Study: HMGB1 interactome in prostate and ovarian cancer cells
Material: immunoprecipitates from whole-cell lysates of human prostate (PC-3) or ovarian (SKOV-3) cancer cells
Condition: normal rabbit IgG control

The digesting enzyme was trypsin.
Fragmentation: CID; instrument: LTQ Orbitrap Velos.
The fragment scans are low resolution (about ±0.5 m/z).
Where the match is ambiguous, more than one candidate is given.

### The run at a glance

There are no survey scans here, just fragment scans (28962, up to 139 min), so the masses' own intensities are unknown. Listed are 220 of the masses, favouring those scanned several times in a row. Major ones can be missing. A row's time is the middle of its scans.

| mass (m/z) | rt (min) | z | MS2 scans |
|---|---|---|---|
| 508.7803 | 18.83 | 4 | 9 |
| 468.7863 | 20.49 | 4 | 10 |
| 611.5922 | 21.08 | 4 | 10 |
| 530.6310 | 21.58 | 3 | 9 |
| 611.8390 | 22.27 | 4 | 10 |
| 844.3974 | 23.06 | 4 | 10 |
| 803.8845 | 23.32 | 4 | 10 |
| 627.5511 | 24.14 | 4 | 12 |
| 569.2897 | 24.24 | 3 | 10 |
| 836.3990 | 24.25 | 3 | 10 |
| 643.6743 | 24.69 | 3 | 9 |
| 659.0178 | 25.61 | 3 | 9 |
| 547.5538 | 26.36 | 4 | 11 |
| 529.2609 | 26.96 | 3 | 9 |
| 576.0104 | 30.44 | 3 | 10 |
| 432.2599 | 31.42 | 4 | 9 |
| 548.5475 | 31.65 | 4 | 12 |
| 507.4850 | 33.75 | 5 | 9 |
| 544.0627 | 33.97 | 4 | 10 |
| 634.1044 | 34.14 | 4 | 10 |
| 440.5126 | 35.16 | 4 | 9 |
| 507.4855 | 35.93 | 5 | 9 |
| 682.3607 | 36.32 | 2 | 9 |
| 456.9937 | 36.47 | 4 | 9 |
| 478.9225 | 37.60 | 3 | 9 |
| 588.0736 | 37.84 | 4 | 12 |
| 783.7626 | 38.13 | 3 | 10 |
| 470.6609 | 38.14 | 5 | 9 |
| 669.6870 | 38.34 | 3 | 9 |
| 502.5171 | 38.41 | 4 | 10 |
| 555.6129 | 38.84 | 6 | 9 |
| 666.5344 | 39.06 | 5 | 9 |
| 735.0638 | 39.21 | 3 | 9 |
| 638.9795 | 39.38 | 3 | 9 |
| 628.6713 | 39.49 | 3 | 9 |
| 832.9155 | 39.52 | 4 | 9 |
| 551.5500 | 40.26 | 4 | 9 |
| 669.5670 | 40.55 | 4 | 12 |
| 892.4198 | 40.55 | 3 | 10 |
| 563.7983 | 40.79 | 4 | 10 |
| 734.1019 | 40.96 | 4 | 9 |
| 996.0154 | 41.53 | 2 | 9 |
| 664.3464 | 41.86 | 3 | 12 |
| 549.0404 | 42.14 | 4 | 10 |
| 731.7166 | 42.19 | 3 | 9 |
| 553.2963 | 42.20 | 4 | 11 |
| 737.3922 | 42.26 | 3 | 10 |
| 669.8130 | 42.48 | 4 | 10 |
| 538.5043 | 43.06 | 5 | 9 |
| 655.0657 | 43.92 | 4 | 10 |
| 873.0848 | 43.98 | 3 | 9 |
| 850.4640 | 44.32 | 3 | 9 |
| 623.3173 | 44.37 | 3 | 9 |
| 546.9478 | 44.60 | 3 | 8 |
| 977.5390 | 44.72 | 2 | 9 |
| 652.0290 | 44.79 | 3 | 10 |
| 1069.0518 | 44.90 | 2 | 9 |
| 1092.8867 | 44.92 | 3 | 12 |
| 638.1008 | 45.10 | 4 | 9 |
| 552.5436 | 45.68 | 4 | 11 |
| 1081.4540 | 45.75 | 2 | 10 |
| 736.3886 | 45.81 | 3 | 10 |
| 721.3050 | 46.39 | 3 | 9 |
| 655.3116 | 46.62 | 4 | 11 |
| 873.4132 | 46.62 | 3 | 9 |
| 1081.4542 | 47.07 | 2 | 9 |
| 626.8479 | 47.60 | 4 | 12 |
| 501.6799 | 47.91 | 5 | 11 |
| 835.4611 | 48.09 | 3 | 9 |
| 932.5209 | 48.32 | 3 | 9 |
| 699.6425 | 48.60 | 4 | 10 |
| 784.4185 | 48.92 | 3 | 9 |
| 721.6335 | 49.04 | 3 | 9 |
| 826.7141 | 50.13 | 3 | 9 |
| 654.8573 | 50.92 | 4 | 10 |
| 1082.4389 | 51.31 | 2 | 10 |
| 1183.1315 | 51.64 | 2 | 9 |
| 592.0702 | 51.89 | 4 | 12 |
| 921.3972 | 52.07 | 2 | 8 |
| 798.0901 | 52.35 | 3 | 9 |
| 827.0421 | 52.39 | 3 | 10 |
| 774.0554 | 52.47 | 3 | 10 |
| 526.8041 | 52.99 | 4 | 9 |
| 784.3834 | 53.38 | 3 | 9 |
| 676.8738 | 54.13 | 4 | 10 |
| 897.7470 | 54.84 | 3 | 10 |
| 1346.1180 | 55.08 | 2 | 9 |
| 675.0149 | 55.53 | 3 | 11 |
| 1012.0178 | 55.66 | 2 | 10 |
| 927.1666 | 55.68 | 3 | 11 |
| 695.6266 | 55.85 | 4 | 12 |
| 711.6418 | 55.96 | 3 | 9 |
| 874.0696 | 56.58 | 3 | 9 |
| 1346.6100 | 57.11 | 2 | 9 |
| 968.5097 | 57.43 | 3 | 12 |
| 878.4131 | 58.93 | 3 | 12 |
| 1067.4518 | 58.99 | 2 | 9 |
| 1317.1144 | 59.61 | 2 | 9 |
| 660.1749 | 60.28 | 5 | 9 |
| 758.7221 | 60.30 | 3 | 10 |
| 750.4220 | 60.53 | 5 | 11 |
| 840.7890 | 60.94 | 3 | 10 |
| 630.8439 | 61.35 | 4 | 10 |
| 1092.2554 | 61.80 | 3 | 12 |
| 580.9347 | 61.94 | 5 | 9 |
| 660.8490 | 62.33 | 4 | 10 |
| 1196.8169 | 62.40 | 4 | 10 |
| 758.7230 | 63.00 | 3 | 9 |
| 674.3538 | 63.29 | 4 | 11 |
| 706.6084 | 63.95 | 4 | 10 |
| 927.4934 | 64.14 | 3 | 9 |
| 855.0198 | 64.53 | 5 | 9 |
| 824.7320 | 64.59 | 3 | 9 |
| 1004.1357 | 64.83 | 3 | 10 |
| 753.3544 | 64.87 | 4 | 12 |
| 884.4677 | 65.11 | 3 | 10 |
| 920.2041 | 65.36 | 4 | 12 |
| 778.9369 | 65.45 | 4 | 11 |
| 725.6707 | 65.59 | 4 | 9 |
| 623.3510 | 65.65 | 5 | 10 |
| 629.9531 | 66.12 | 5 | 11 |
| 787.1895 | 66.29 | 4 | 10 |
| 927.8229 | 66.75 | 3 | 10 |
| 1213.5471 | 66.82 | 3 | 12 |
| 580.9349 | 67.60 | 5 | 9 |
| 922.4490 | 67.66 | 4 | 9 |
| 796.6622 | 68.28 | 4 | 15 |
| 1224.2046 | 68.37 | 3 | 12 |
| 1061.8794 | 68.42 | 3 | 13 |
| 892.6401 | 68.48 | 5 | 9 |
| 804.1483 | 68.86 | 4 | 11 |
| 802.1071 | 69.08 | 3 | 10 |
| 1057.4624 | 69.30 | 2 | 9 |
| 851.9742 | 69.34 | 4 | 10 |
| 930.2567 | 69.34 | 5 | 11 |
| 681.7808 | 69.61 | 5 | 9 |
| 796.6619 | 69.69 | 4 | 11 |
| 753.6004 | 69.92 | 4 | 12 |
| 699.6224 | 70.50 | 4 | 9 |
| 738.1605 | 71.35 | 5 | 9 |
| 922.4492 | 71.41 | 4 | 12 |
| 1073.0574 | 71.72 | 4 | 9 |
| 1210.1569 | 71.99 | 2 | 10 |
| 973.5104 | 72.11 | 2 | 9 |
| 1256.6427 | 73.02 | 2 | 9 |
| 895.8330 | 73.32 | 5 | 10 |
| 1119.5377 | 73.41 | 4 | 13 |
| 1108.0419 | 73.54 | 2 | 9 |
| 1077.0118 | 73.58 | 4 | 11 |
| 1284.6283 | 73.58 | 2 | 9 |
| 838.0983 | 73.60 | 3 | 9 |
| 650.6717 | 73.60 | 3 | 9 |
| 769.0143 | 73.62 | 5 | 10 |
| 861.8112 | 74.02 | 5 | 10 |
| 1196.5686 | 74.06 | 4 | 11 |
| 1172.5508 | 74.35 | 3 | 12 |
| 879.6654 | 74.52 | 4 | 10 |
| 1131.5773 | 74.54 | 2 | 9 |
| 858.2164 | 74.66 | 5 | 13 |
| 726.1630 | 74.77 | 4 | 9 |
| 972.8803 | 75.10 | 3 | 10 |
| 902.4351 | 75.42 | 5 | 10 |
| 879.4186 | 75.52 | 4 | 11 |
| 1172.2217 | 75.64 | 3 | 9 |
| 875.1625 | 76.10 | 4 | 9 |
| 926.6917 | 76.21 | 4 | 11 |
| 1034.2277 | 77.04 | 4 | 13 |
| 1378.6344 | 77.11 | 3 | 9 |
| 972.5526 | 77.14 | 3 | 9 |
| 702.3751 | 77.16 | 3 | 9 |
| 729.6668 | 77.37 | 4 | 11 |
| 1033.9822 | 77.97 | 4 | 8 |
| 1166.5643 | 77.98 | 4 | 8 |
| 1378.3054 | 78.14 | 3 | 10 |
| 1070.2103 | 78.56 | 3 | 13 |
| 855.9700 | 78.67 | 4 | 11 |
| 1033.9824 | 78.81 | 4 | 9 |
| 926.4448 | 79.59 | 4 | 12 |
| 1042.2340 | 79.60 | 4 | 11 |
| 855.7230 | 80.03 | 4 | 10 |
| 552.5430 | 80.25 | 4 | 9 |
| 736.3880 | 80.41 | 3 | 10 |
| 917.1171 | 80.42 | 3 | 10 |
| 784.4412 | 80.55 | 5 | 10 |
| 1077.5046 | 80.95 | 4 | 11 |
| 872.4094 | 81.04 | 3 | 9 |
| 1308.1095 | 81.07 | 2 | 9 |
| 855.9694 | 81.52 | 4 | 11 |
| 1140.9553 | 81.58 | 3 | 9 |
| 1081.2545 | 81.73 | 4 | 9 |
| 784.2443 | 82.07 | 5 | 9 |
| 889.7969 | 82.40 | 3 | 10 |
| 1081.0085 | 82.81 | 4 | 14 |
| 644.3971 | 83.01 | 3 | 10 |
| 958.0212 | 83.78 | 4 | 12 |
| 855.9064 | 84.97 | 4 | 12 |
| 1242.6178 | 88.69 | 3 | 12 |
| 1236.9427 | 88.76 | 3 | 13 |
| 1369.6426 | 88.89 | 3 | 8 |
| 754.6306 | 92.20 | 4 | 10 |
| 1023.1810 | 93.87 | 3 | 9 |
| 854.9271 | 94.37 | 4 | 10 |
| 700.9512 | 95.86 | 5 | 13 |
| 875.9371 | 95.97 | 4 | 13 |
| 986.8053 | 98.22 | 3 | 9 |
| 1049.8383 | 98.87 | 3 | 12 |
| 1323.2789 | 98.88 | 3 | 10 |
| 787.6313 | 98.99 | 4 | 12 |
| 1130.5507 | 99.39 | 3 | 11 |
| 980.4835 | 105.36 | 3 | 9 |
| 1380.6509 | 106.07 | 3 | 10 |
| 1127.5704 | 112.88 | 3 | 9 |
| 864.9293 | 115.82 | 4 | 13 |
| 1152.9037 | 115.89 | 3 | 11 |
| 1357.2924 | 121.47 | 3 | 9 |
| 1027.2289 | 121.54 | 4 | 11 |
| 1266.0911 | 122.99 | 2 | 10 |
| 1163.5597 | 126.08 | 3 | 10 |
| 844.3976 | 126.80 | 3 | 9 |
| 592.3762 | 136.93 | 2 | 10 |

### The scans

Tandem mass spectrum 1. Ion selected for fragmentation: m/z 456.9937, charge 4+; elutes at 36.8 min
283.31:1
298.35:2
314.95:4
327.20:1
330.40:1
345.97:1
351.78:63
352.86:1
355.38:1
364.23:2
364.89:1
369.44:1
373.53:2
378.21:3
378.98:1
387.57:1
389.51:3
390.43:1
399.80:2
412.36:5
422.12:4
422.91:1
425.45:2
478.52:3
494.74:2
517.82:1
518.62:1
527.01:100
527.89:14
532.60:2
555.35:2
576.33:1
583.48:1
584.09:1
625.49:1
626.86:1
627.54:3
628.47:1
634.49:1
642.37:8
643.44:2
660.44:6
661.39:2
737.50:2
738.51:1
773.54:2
Explained peaks: y5^2+ at 314.95; y7^2+ at 422.12; y8^2+ at 478.52; y9^2+ at 527.01; y9^3+ at 351.78; y10^3+ at 389.51; b6 at 660.44; b7 at 773.54; b6-H2O at 642.37; b6 M+1 at 661.39
Suggested sequence: ETNLDSLPLVDTHSKR (prob. 99%)
From: Vimentin (VIM, P08670)

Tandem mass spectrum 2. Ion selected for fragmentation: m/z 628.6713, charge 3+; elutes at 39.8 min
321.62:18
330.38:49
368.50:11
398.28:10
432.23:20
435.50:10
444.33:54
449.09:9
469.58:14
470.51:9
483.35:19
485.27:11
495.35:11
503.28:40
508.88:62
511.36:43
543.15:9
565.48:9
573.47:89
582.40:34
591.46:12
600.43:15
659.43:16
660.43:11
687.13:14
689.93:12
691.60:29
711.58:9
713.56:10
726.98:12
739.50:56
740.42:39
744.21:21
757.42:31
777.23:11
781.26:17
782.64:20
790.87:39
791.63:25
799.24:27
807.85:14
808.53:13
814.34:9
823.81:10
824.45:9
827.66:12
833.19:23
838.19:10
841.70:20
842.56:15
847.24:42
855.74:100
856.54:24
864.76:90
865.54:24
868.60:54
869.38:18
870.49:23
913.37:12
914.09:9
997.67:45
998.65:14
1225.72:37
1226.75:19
Explained peaks: y3 at 432.23; y4 at 503.28; y5 at 659.43; y5^2+ at 330.38; y7^2+ at 444.33; y8^2+ at 508.88; y9^2+ at 573.47; y12^2+ at 744.21; y13^2+ at 807.85; y14^2+ at 864.76; b3 at 398.28; b4 at 511.36; b6 at 739.50; b7 at 868.60; b8 at 997.67; b10 at 1225.72; b11^2+ at 691.60; b12^2+ at 726.98; b13^2+ at 790.87; b14^2+ at 855.74; y6-NH3 at 757.42; y7-NH3 at 870.49; y4-H2O or b12^3+ at 485.27; b8 M+1 at 998.65; b10 M+1 at 1226.75
Suggested sequence: RIQLVEEELDRAQER (prob. 99%)
From: Tropomyosin alpha-1 chain (TPM1, P09493) (or a close relative)

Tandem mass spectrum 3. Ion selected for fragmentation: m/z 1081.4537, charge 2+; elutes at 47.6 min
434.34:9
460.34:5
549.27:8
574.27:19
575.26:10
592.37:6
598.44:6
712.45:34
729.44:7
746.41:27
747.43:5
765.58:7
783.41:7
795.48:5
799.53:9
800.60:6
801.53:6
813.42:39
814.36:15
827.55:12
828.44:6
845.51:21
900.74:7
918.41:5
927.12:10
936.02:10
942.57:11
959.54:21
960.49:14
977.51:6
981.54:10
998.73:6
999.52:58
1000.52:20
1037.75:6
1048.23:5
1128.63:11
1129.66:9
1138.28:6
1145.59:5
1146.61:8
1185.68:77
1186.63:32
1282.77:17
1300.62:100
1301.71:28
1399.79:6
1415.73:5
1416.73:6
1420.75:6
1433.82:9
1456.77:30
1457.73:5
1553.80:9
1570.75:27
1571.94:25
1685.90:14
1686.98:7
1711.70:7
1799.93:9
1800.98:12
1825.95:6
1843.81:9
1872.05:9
Explained peaks: y4 at 434.34; y5 at 549.27; y6 at 712.45; y7 at 813.42; y8 at 999.52; y9 at 1128.63; y10 at 1185.68; y11 at 1300.62; y12 at 1399.79; y13 at 1456.77; y14 at 1570.75; y15 at 1685.90; y16 at 1799.93; y16^2+ at 900.74; y17^2+ at 936.02; b5 at 592.37; b9 at 977.51; b16 at 1843.81; y7-H2O at 795.48; y8-H2O at 981.54; y14-NH3 at 1553.80; y17-H2O^2+ at 927.12; b4-NH3 at 460.34; b5-H2O at 574.27; b7-NH3 at 746.41; b8-NH3 at 845.51; b9-H2O at 959.54; b11-H2O at 1145.59; b11-NH3 at 1146.61; b15-NH3 at 1711.70; b16-H2O at 1825.95; b7-NH3 M+1 at 747.43; y7 M+1 at 814.36; y8 M+1 at 1000.52; y9 M+1 at 1129.66; y10 M+1 at 1186.63; y11 M+1 at 1301.71; y13 M+1 at 1457.73; y14 M+1 at 1571.94; y15 M+1 at 1686.98; y16 M+1 at 1800.98
Suggested sequence: QYANDNGVDGEWTYDDATK (prob. 99%)
From: Immunoglobulin G-binding protein G (spg, P06654, Streptococcus sp.), a common contaminant

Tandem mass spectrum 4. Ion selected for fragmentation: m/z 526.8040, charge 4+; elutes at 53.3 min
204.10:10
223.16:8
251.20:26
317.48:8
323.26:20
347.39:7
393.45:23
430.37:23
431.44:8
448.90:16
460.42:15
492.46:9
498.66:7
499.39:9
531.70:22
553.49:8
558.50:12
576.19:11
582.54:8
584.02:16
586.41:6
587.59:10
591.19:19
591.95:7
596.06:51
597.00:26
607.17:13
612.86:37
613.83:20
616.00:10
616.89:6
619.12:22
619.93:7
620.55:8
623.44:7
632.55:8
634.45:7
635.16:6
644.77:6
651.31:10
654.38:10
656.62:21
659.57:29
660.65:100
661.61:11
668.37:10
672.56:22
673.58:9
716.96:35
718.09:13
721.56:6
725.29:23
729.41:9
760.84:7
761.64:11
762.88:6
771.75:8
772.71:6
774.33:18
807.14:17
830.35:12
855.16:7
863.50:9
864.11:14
Explained peaks: y2 at 204.10; y4 at 430.37; y5 at 558.50; y6 at 672.56; y7^2+ at 393.45; y13^2+ at 771.75; y14^2+ at 807.14; y15^2+ at 863.50; b2 at 251.20; b4 at 492.46; b9^2+ at 531.70; b10^2+ at 596.06; b11^2+ at 660.65; b12^2+ at 716.96; b13^2+ at 774.33; y16-H2O^3+ at 612.86; a2 at 223.16; y4 M+1 at 431.44; y6 M+1 at 673.58
Suggested sequence: HLQLAIRNDEELNKLLGK (prob. 99%)
From: Histone H2A type 1-D (H2AC7, P20671) (or a close relative)

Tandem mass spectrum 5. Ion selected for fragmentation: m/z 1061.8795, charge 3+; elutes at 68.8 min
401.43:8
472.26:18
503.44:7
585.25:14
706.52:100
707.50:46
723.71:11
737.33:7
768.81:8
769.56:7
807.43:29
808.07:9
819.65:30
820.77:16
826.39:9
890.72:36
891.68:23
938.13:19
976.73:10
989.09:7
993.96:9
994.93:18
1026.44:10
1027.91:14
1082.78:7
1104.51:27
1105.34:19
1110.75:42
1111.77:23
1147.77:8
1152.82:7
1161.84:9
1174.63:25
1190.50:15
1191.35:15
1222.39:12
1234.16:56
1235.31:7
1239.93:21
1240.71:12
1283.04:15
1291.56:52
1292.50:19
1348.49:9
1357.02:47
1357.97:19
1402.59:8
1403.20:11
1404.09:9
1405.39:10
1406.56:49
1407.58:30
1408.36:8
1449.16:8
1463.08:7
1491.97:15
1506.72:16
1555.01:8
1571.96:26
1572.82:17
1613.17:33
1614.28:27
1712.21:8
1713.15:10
Explained peaks: y3 at 401.43; y6 at 706.52; y7 at 819.65; y8 at 890.72; y10 at 1110.75; y14 at 1613.17; y15 at 1712.21; y18^2+ at 1026.44; y20^2+ at 1104.51; y21^2+ at 1161.84; y22^2+ at 1190.50; y24^2+ at 1291.56; y26^2+ at 1406.56; y26^3+ at 938.13; y27^2+ at 1463.08; y28^3+ at 994.93; b15^2+ at 737.33; b16 at 1571.96; b22^2+ at 1147.77; b28^2+ at 1449.16; y21-H2O^2+ at 1152.82; b5 or y4 at 472.26; y11 or b24^2+ at 1239.93; y25^2+ or b26^2+ at 1357.02; y6 M+1 at 707.50; y7 M+1 at 820.77; y10 M+1 at 1111.77; b16 M+1 at 1572.82; y14 M+1 at 1614.28; y15 M+1 at 1713.15
Suggested sequence: TTGIVMDSGDGVTHTVPIYEGYALPHAILR (prob. 99%)
From: Actin, cytoplasmic 2 (ACTG1, P63261) (or a close relative)

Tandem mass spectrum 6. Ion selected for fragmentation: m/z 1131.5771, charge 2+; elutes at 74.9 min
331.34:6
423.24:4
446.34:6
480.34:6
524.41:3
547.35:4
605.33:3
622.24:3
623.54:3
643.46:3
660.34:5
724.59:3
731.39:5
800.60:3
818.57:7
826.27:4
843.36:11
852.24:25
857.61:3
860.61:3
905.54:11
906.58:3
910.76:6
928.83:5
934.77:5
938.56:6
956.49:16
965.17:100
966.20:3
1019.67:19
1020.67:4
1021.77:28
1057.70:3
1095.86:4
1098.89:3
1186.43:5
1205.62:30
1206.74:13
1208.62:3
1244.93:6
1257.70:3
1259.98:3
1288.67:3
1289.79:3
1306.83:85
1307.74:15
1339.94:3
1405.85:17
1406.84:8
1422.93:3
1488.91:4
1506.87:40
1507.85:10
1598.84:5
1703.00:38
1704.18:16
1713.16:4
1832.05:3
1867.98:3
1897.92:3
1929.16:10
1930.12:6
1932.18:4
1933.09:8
Explained peaks: y3 at 331.34; y4 at 446.34; y5 at 547.35; y6 at 660.34; y8 at 818.57; y9 at 905.54; y10 at 1019.67; y11 at 1205.62; y12 at 1306.83; y13 at 1405.85; y14 at 1506.87; y16 at 1703.00; y16^2+ at 852.24; y17 at 1832.05; y18 at 1929.16; y18^2+ at 965.17; y19^2+ at 1021.77; b8 at 857.61; b9 at 956.49; b10 at 1057.70; b18 at 1932.18; y6-NH3 at 643.46; y8-H2O at 800.60; y12-H2O at 1288.67; y12-NH3 at 1289.79; y14-H2O at 1488.91; b9-H2O at 938.56; b12-H2O at 1339.94; y9 M+1 at 906.58; y10 M+1 at 1020.67; y11 M+1 at 1206.74; y12 M+1 at 1307.74; y13 M+1 at 1406.84; y14 M+1 at 1507.85; y16 M+1 at 1704.18; y18 M+1 at 1930.12
Suggested sequence: GYLPEPVTVTWNSGTLTN(+0.98)GVR (prob. 98%)

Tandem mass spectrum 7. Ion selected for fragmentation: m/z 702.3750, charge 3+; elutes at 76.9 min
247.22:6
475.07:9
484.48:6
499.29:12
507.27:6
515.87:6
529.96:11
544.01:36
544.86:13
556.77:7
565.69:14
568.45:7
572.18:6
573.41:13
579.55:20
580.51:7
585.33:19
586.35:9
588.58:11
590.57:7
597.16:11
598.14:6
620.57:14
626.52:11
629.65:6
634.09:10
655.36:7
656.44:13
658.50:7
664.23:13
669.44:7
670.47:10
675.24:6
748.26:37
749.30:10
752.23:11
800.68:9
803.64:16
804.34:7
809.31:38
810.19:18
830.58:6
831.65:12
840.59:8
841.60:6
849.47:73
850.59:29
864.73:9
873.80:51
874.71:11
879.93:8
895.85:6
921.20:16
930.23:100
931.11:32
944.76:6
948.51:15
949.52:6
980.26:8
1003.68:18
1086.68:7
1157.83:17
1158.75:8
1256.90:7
Explained peaks: y5 at 585.33; y6 at 748.26; y7 at 849.47; y8 at 948.51; y14^2+ at 809.31; y15^2+ at 873.80; y16^2+ at 930.23; y17^2+ at 1003.68; b2 at 247.22; b9 at 1086.68; b9^2+ at 544.01; b10^2+ at 579.55; b16^2+ at 944.76; b17^2+ at 980.26; y16-H2O^2+ at 921.20; b12-H2O^2+ at 670.47; y13^2+ or b13-H2O^2+ at 752.23; y6 M+1 at 749.30; y7 M+1 at 850.59; y8 M+1 at 949.52
Suggested sequence: VFLENVIRDAVTYTEHAK (prob. 99%)
From: Histone H4 (H4C1, P62805)

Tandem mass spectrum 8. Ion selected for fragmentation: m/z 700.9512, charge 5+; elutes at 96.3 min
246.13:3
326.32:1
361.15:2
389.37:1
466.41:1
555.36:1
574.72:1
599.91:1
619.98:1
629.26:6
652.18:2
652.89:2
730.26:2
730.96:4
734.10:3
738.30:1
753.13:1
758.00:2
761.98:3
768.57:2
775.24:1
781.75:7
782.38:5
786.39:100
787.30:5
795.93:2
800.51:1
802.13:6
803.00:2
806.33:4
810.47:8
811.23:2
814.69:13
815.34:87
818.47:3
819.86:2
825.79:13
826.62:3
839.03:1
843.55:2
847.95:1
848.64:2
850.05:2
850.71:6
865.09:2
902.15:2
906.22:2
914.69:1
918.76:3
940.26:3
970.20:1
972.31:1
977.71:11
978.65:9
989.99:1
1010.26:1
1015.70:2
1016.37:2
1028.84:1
Explained peaks: y6 at 818.47; y15^2+ at 906.22; y21^3+ at 825.79; y25^3+ at 977.71; b2 at 246.13; b3 at 361.15; b22^3+ at 814.69
Suggested sequence: NMDPLNDNIATLLHQSSDKFVSELWKDVDR (prob. 99%)
From: Myosin-9 (MYH9, P35579)

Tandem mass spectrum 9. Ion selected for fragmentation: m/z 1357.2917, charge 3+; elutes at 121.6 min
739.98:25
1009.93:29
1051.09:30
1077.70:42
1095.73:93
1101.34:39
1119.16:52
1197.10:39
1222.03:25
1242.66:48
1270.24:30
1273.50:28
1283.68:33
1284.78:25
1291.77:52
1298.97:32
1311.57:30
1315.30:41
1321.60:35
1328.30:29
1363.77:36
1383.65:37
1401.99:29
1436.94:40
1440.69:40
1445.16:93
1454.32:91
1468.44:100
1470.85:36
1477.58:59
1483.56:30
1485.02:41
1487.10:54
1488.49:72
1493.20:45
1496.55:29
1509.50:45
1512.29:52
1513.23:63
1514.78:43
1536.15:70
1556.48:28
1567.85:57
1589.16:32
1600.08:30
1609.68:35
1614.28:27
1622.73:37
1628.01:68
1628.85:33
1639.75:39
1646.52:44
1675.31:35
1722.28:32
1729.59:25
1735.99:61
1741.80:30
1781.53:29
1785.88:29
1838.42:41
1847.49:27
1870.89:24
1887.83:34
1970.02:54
Explained peaks: y9 at 1095.73; y10 at 1242.66; y12 at 1470.85; y14 at 1628.85; y19^2+ at 1051.09; y25^2+ at 1401.99; y29^2+ at 1622.73; y32^2+ at 1785.88; b13 at 1383.65; b14 at 1514.78; b16 at 1741.80; b17 at 1870.89; b18 at 1970.02; b28^2+ at 1488.49; b34^2+ at 1847.49; b25-H2O^2+ at 1291.77; b34-H2O^2+ at 1838.42; y22^2+ or b23^2+ at 1222.03
Suggested sequence: SLGQNPTEAELQDMINEVDADGNGTIDFPEFLTMMAR (prob. 90%)
From: Calmodulin-1 (CALM1, P0DP23)

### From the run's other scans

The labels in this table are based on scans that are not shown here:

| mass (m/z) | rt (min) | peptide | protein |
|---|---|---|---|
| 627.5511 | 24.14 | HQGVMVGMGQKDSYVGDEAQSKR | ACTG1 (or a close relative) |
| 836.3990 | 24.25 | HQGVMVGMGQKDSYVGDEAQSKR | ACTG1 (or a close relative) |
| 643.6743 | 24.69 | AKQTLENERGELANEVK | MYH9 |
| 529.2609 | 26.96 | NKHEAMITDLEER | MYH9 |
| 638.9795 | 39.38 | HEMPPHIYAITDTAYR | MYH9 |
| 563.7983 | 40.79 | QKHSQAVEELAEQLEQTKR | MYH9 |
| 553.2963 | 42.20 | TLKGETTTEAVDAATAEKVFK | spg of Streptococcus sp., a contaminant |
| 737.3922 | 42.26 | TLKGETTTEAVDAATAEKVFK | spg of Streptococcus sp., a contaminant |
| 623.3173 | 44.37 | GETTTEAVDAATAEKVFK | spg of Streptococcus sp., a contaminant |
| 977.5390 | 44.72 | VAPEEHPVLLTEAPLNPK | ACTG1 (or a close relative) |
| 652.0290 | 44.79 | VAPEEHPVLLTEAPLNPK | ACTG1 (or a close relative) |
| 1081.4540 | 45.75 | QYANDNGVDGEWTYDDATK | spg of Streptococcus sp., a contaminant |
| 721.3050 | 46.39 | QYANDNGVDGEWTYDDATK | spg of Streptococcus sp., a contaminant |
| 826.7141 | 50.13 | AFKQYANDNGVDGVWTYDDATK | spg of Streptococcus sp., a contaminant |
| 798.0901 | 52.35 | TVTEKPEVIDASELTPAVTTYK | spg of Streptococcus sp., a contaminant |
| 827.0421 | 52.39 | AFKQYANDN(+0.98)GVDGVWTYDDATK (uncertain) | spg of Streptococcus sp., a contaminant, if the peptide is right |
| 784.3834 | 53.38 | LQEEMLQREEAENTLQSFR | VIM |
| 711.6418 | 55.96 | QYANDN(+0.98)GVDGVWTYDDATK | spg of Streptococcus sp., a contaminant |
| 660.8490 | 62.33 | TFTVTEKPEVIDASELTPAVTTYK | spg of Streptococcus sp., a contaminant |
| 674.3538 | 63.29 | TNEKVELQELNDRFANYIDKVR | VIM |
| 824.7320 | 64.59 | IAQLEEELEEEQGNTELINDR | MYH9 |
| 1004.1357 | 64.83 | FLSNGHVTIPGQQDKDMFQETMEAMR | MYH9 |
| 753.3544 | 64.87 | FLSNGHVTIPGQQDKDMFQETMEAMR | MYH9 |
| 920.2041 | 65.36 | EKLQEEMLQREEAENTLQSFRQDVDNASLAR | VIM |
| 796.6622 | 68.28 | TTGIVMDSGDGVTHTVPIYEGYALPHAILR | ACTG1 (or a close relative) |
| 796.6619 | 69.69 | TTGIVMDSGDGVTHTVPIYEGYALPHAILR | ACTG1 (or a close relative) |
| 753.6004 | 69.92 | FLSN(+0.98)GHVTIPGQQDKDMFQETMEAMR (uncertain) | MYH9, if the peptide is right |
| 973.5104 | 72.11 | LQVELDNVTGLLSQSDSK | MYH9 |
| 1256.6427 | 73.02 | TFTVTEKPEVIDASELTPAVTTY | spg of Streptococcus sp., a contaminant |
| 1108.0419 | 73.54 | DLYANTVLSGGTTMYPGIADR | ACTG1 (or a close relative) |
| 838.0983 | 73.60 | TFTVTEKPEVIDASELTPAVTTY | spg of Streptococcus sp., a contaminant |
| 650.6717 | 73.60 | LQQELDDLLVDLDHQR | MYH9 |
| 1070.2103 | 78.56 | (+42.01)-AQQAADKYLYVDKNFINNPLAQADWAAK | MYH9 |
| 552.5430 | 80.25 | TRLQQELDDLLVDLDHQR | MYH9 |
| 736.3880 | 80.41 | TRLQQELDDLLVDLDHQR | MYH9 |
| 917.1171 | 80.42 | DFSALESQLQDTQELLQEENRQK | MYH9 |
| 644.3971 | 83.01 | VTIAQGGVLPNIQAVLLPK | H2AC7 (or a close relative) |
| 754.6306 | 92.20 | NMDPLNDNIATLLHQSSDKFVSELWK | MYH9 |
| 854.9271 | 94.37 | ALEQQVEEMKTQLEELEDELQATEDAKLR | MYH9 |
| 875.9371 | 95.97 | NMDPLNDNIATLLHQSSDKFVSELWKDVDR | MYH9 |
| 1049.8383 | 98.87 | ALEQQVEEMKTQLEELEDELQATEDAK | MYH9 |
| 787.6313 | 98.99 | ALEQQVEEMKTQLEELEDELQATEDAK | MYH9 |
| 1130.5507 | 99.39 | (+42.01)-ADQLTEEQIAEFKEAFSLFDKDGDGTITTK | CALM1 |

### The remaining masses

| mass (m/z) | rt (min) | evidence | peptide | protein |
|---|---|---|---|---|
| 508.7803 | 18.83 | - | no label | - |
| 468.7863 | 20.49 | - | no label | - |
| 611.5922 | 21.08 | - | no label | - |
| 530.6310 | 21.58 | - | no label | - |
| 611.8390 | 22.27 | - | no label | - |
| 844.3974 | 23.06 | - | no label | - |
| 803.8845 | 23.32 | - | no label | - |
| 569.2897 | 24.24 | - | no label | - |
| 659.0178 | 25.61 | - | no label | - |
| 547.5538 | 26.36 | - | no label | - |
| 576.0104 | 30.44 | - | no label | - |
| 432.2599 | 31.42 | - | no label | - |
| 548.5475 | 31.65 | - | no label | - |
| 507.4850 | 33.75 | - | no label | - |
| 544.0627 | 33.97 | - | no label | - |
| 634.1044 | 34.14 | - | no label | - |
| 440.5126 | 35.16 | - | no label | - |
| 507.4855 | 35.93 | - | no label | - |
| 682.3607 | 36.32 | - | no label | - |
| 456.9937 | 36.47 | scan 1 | ETNLDSLPLVDTHSKR | VIM |
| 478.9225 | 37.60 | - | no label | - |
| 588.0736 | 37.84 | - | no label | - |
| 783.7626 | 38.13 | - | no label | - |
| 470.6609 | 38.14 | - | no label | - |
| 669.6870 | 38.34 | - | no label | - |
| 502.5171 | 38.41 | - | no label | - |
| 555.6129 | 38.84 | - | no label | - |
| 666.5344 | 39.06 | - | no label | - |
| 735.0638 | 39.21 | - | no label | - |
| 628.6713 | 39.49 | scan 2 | RIQLVEEELDRAQER | TPM1 (or a close relative) |
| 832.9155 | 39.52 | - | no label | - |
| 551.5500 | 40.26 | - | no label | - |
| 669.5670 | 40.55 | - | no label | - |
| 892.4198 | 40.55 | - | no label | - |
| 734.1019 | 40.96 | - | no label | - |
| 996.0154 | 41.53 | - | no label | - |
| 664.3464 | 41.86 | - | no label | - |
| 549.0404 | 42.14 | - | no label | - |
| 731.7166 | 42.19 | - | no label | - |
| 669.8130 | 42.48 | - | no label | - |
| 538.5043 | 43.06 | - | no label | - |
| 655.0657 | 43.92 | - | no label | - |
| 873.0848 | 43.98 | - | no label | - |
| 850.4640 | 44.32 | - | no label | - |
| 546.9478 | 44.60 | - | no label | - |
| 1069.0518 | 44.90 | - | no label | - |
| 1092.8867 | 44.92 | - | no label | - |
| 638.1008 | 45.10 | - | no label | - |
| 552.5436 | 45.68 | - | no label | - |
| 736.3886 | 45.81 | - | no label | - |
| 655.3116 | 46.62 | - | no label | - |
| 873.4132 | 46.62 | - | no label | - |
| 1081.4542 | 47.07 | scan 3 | QYANDNGVDGEWTYDDATK | spg of Streptococcus sp., a contaminant |
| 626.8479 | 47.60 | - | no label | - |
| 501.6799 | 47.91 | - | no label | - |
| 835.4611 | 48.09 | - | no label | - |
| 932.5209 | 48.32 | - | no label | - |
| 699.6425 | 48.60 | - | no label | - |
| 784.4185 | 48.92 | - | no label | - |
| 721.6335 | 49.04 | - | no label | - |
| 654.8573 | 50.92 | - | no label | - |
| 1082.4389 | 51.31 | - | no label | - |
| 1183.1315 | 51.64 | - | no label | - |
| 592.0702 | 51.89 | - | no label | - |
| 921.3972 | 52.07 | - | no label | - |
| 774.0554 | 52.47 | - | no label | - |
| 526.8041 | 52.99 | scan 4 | HLQLAIRNDEELNKLLGK | H2AC7 (or a close relative) |
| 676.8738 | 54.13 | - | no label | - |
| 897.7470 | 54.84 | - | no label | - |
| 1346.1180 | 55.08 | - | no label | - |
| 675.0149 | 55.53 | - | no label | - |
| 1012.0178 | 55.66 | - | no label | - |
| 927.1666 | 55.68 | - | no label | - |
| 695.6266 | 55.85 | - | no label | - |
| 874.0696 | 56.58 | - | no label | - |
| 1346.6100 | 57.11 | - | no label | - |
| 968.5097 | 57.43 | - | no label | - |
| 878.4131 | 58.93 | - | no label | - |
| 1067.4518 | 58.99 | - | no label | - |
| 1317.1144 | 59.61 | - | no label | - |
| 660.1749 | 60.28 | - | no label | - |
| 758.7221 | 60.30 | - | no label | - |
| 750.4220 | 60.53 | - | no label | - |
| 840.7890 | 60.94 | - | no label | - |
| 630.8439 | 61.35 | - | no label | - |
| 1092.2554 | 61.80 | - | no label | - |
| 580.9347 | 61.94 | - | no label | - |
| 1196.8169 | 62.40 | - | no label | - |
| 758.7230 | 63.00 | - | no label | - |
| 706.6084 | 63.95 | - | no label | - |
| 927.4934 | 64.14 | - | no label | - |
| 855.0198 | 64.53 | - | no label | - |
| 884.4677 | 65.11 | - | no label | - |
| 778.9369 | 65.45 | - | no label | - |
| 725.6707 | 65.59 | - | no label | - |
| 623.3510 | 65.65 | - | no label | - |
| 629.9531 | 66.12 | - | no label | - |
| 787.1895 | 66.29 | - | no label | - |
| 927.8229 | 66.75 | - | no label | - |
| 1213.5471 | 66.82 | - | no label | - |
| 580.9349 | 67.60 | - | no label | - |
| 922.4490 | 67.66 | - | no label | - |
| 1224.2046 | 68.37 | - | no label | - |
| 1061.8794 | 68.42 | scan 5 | TTGIVMDSGDGVTHTVPIYEGYALPHAILR | ACTG1 (or a close relative) |
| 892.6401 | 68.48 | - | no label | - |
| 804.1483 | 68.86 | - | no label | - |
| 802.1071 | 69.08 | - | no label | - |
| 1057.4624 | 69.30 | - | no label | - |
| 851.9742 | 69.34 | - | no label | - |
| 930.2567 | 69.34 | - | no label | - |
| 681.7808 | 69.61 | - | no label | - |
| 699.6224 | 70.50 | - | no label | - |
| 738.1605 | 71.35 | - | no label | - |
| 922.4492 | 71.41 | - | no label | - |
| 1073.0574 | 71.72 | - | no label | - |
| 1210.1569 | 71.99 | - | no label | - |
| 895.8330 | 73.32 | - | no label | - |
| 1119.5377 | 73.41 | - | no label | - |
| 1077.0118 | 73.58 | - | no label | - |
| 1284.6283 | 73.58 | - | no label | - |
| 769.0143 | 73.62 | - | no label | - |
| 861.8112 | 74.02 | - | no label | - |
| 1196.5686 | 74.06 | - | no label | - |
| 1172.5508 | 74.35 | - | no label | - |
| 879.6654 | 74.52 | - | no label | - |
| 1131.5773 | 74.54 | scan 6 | GYLPEPVTVTWNSGTLTN(+0.98)GVR | - |
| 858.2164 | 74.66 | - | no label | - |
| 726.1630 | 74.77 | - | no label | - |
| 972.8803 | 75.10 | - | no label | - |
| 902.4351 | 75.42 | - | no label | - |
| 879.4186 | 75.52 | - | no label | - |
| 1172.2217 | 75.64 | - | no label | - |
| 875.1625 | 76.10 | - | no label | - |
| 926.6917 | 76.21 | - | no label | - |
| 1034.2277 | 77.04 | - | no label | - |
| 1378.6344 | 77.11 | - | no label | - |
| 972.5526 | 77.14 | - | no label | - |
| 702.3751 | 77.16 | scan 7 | VFLENVIRDAVTYTEHAK | H4C1 |
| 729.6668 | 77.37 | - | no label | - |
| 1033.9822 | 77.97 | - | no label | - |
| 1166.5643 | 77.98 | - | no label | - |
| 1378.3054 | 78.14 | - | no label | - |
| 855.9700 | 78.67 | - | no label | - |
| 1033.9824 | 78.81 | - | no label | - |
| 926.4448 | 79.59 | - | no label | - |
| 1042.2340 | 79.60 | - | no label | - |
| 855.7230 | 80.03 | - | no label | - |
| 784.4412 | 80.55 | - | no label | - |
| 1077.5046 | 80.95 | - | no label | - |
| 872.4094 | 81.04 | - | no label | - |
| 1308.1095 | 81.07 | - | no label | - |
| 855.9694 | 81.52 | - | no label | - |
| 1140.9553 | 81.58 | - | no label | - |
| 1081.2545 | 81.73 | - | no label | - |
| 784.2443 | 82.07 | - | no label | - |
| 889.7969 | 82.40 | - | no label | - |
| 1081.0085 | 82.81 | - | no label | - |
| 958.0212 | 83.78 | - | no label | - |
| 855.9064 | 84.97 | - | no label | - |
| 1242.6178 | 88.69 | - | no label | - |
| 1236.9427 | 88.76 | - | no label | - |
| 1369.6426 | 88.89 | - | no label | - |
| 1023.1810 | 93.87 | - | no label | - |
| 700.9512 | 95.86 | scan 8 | NMDPLNDNIATLLHQSSDKFVSELWKDVDR | MYH9 |
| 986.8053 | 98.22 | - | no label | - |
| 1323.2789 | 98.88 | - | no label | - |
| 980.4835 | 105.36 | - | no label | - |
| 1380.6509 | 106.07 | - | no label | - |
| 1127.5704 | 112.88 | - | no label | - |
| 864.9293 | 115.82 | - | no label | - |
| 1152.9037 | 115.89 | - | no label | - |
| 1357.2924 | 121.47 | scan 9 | SLGQNPTEAELQDMINEVDADGNGTIDFPEFLTMMAR | CALM1 |
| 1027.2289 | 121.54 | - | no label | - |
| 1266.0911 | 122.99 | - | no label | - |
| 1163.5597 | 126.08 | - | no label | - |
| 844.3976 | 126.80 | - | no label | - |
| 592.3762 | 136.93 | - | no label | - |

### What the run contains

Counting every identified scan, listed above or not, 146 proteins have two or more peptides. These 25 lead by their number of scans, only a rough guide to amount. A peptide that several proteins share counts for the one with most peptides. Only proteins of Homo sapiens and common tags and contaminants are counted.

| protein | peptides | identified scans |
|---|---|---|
| Myosin-9 (MYH9, P35579) | 233 | 1709 |
| Vimentin (VIM, P08670) | 90 | 1356 |
| Immunoglobulin G-binding protein G (spg, P06654, Streptococcus sp.), a common contaminant | 60 | 701 |
| Actin, cytoplasmic 2 (ACTG1, P63261) | 45 | 516 |
| Serine protease 1 (PRSS1, P00760, Bos taurus), a common contaminant | 27 | 389 |
| Plectin (PLEC, Q15149) | 137 | 386 |
| Keratin, type I cytoskeletal 19 (KRT19, P08727) | 41 | 209 |
| Histone H2A type 1-D (H2AC7, P20671) (or a close relative) | 15 | 146 |
| Keratin, type II cytoskeletal 1 (KRT1, P04264), a common contaminant | 36 | 131 |
| Histone H4 (H4C1, P62805) | 18 | 124 |
| Keratin, type II cytoskeletal 8 (KRT8, P05787) | 29 | 111 |
| Myosin light polypeptide 6 (MYL6, P60660) | 16 | 102 |
| Tropomyosin alpha-1 chain (TPM1, P09493) | 22 | 99 |
| Keratin, type I cytoskeletal 10 (KRT10, P13645), a common contaminant | 23 | 98 |
| Keratin, type II cytoskeletal 5 (KRT5, P13647), a common contaminant | 22 | 87 |
| Unconventional myosin-Ib (MYO1B, O43795) | 29 | 82 |
| Keratin, type II cytoskeletal 7 (KRT7, P08729) | 21 | 77 |
| E3 ubiquitin-protein ligase TRIM21 (TRIM21, P19474) | 21 | 69 |
| Keratin, type I cytoskeletal 9 (KRT9, P35527), a common contaminant | 21 | 67 |
| Ankycorbin (RAI14, Q9P0K7) | 30 | 65 |
| Myosin phosphatase Rho-interacting protein (MPRIP, Q6WCQ1) | 26 | 63 |
| Histone H2B type 1-D (H2BC5, P58876) (or a close relative) | 13 | 61 |
| Calmodulin-1 (CALM1, P0DP23) | 7 | 59 |
| Myosin-10 (MYH10, P35580) | 23 | 55 |
| Small ribosomal subunit protein uS12 (RPS23, P62266) | 10 | 54 |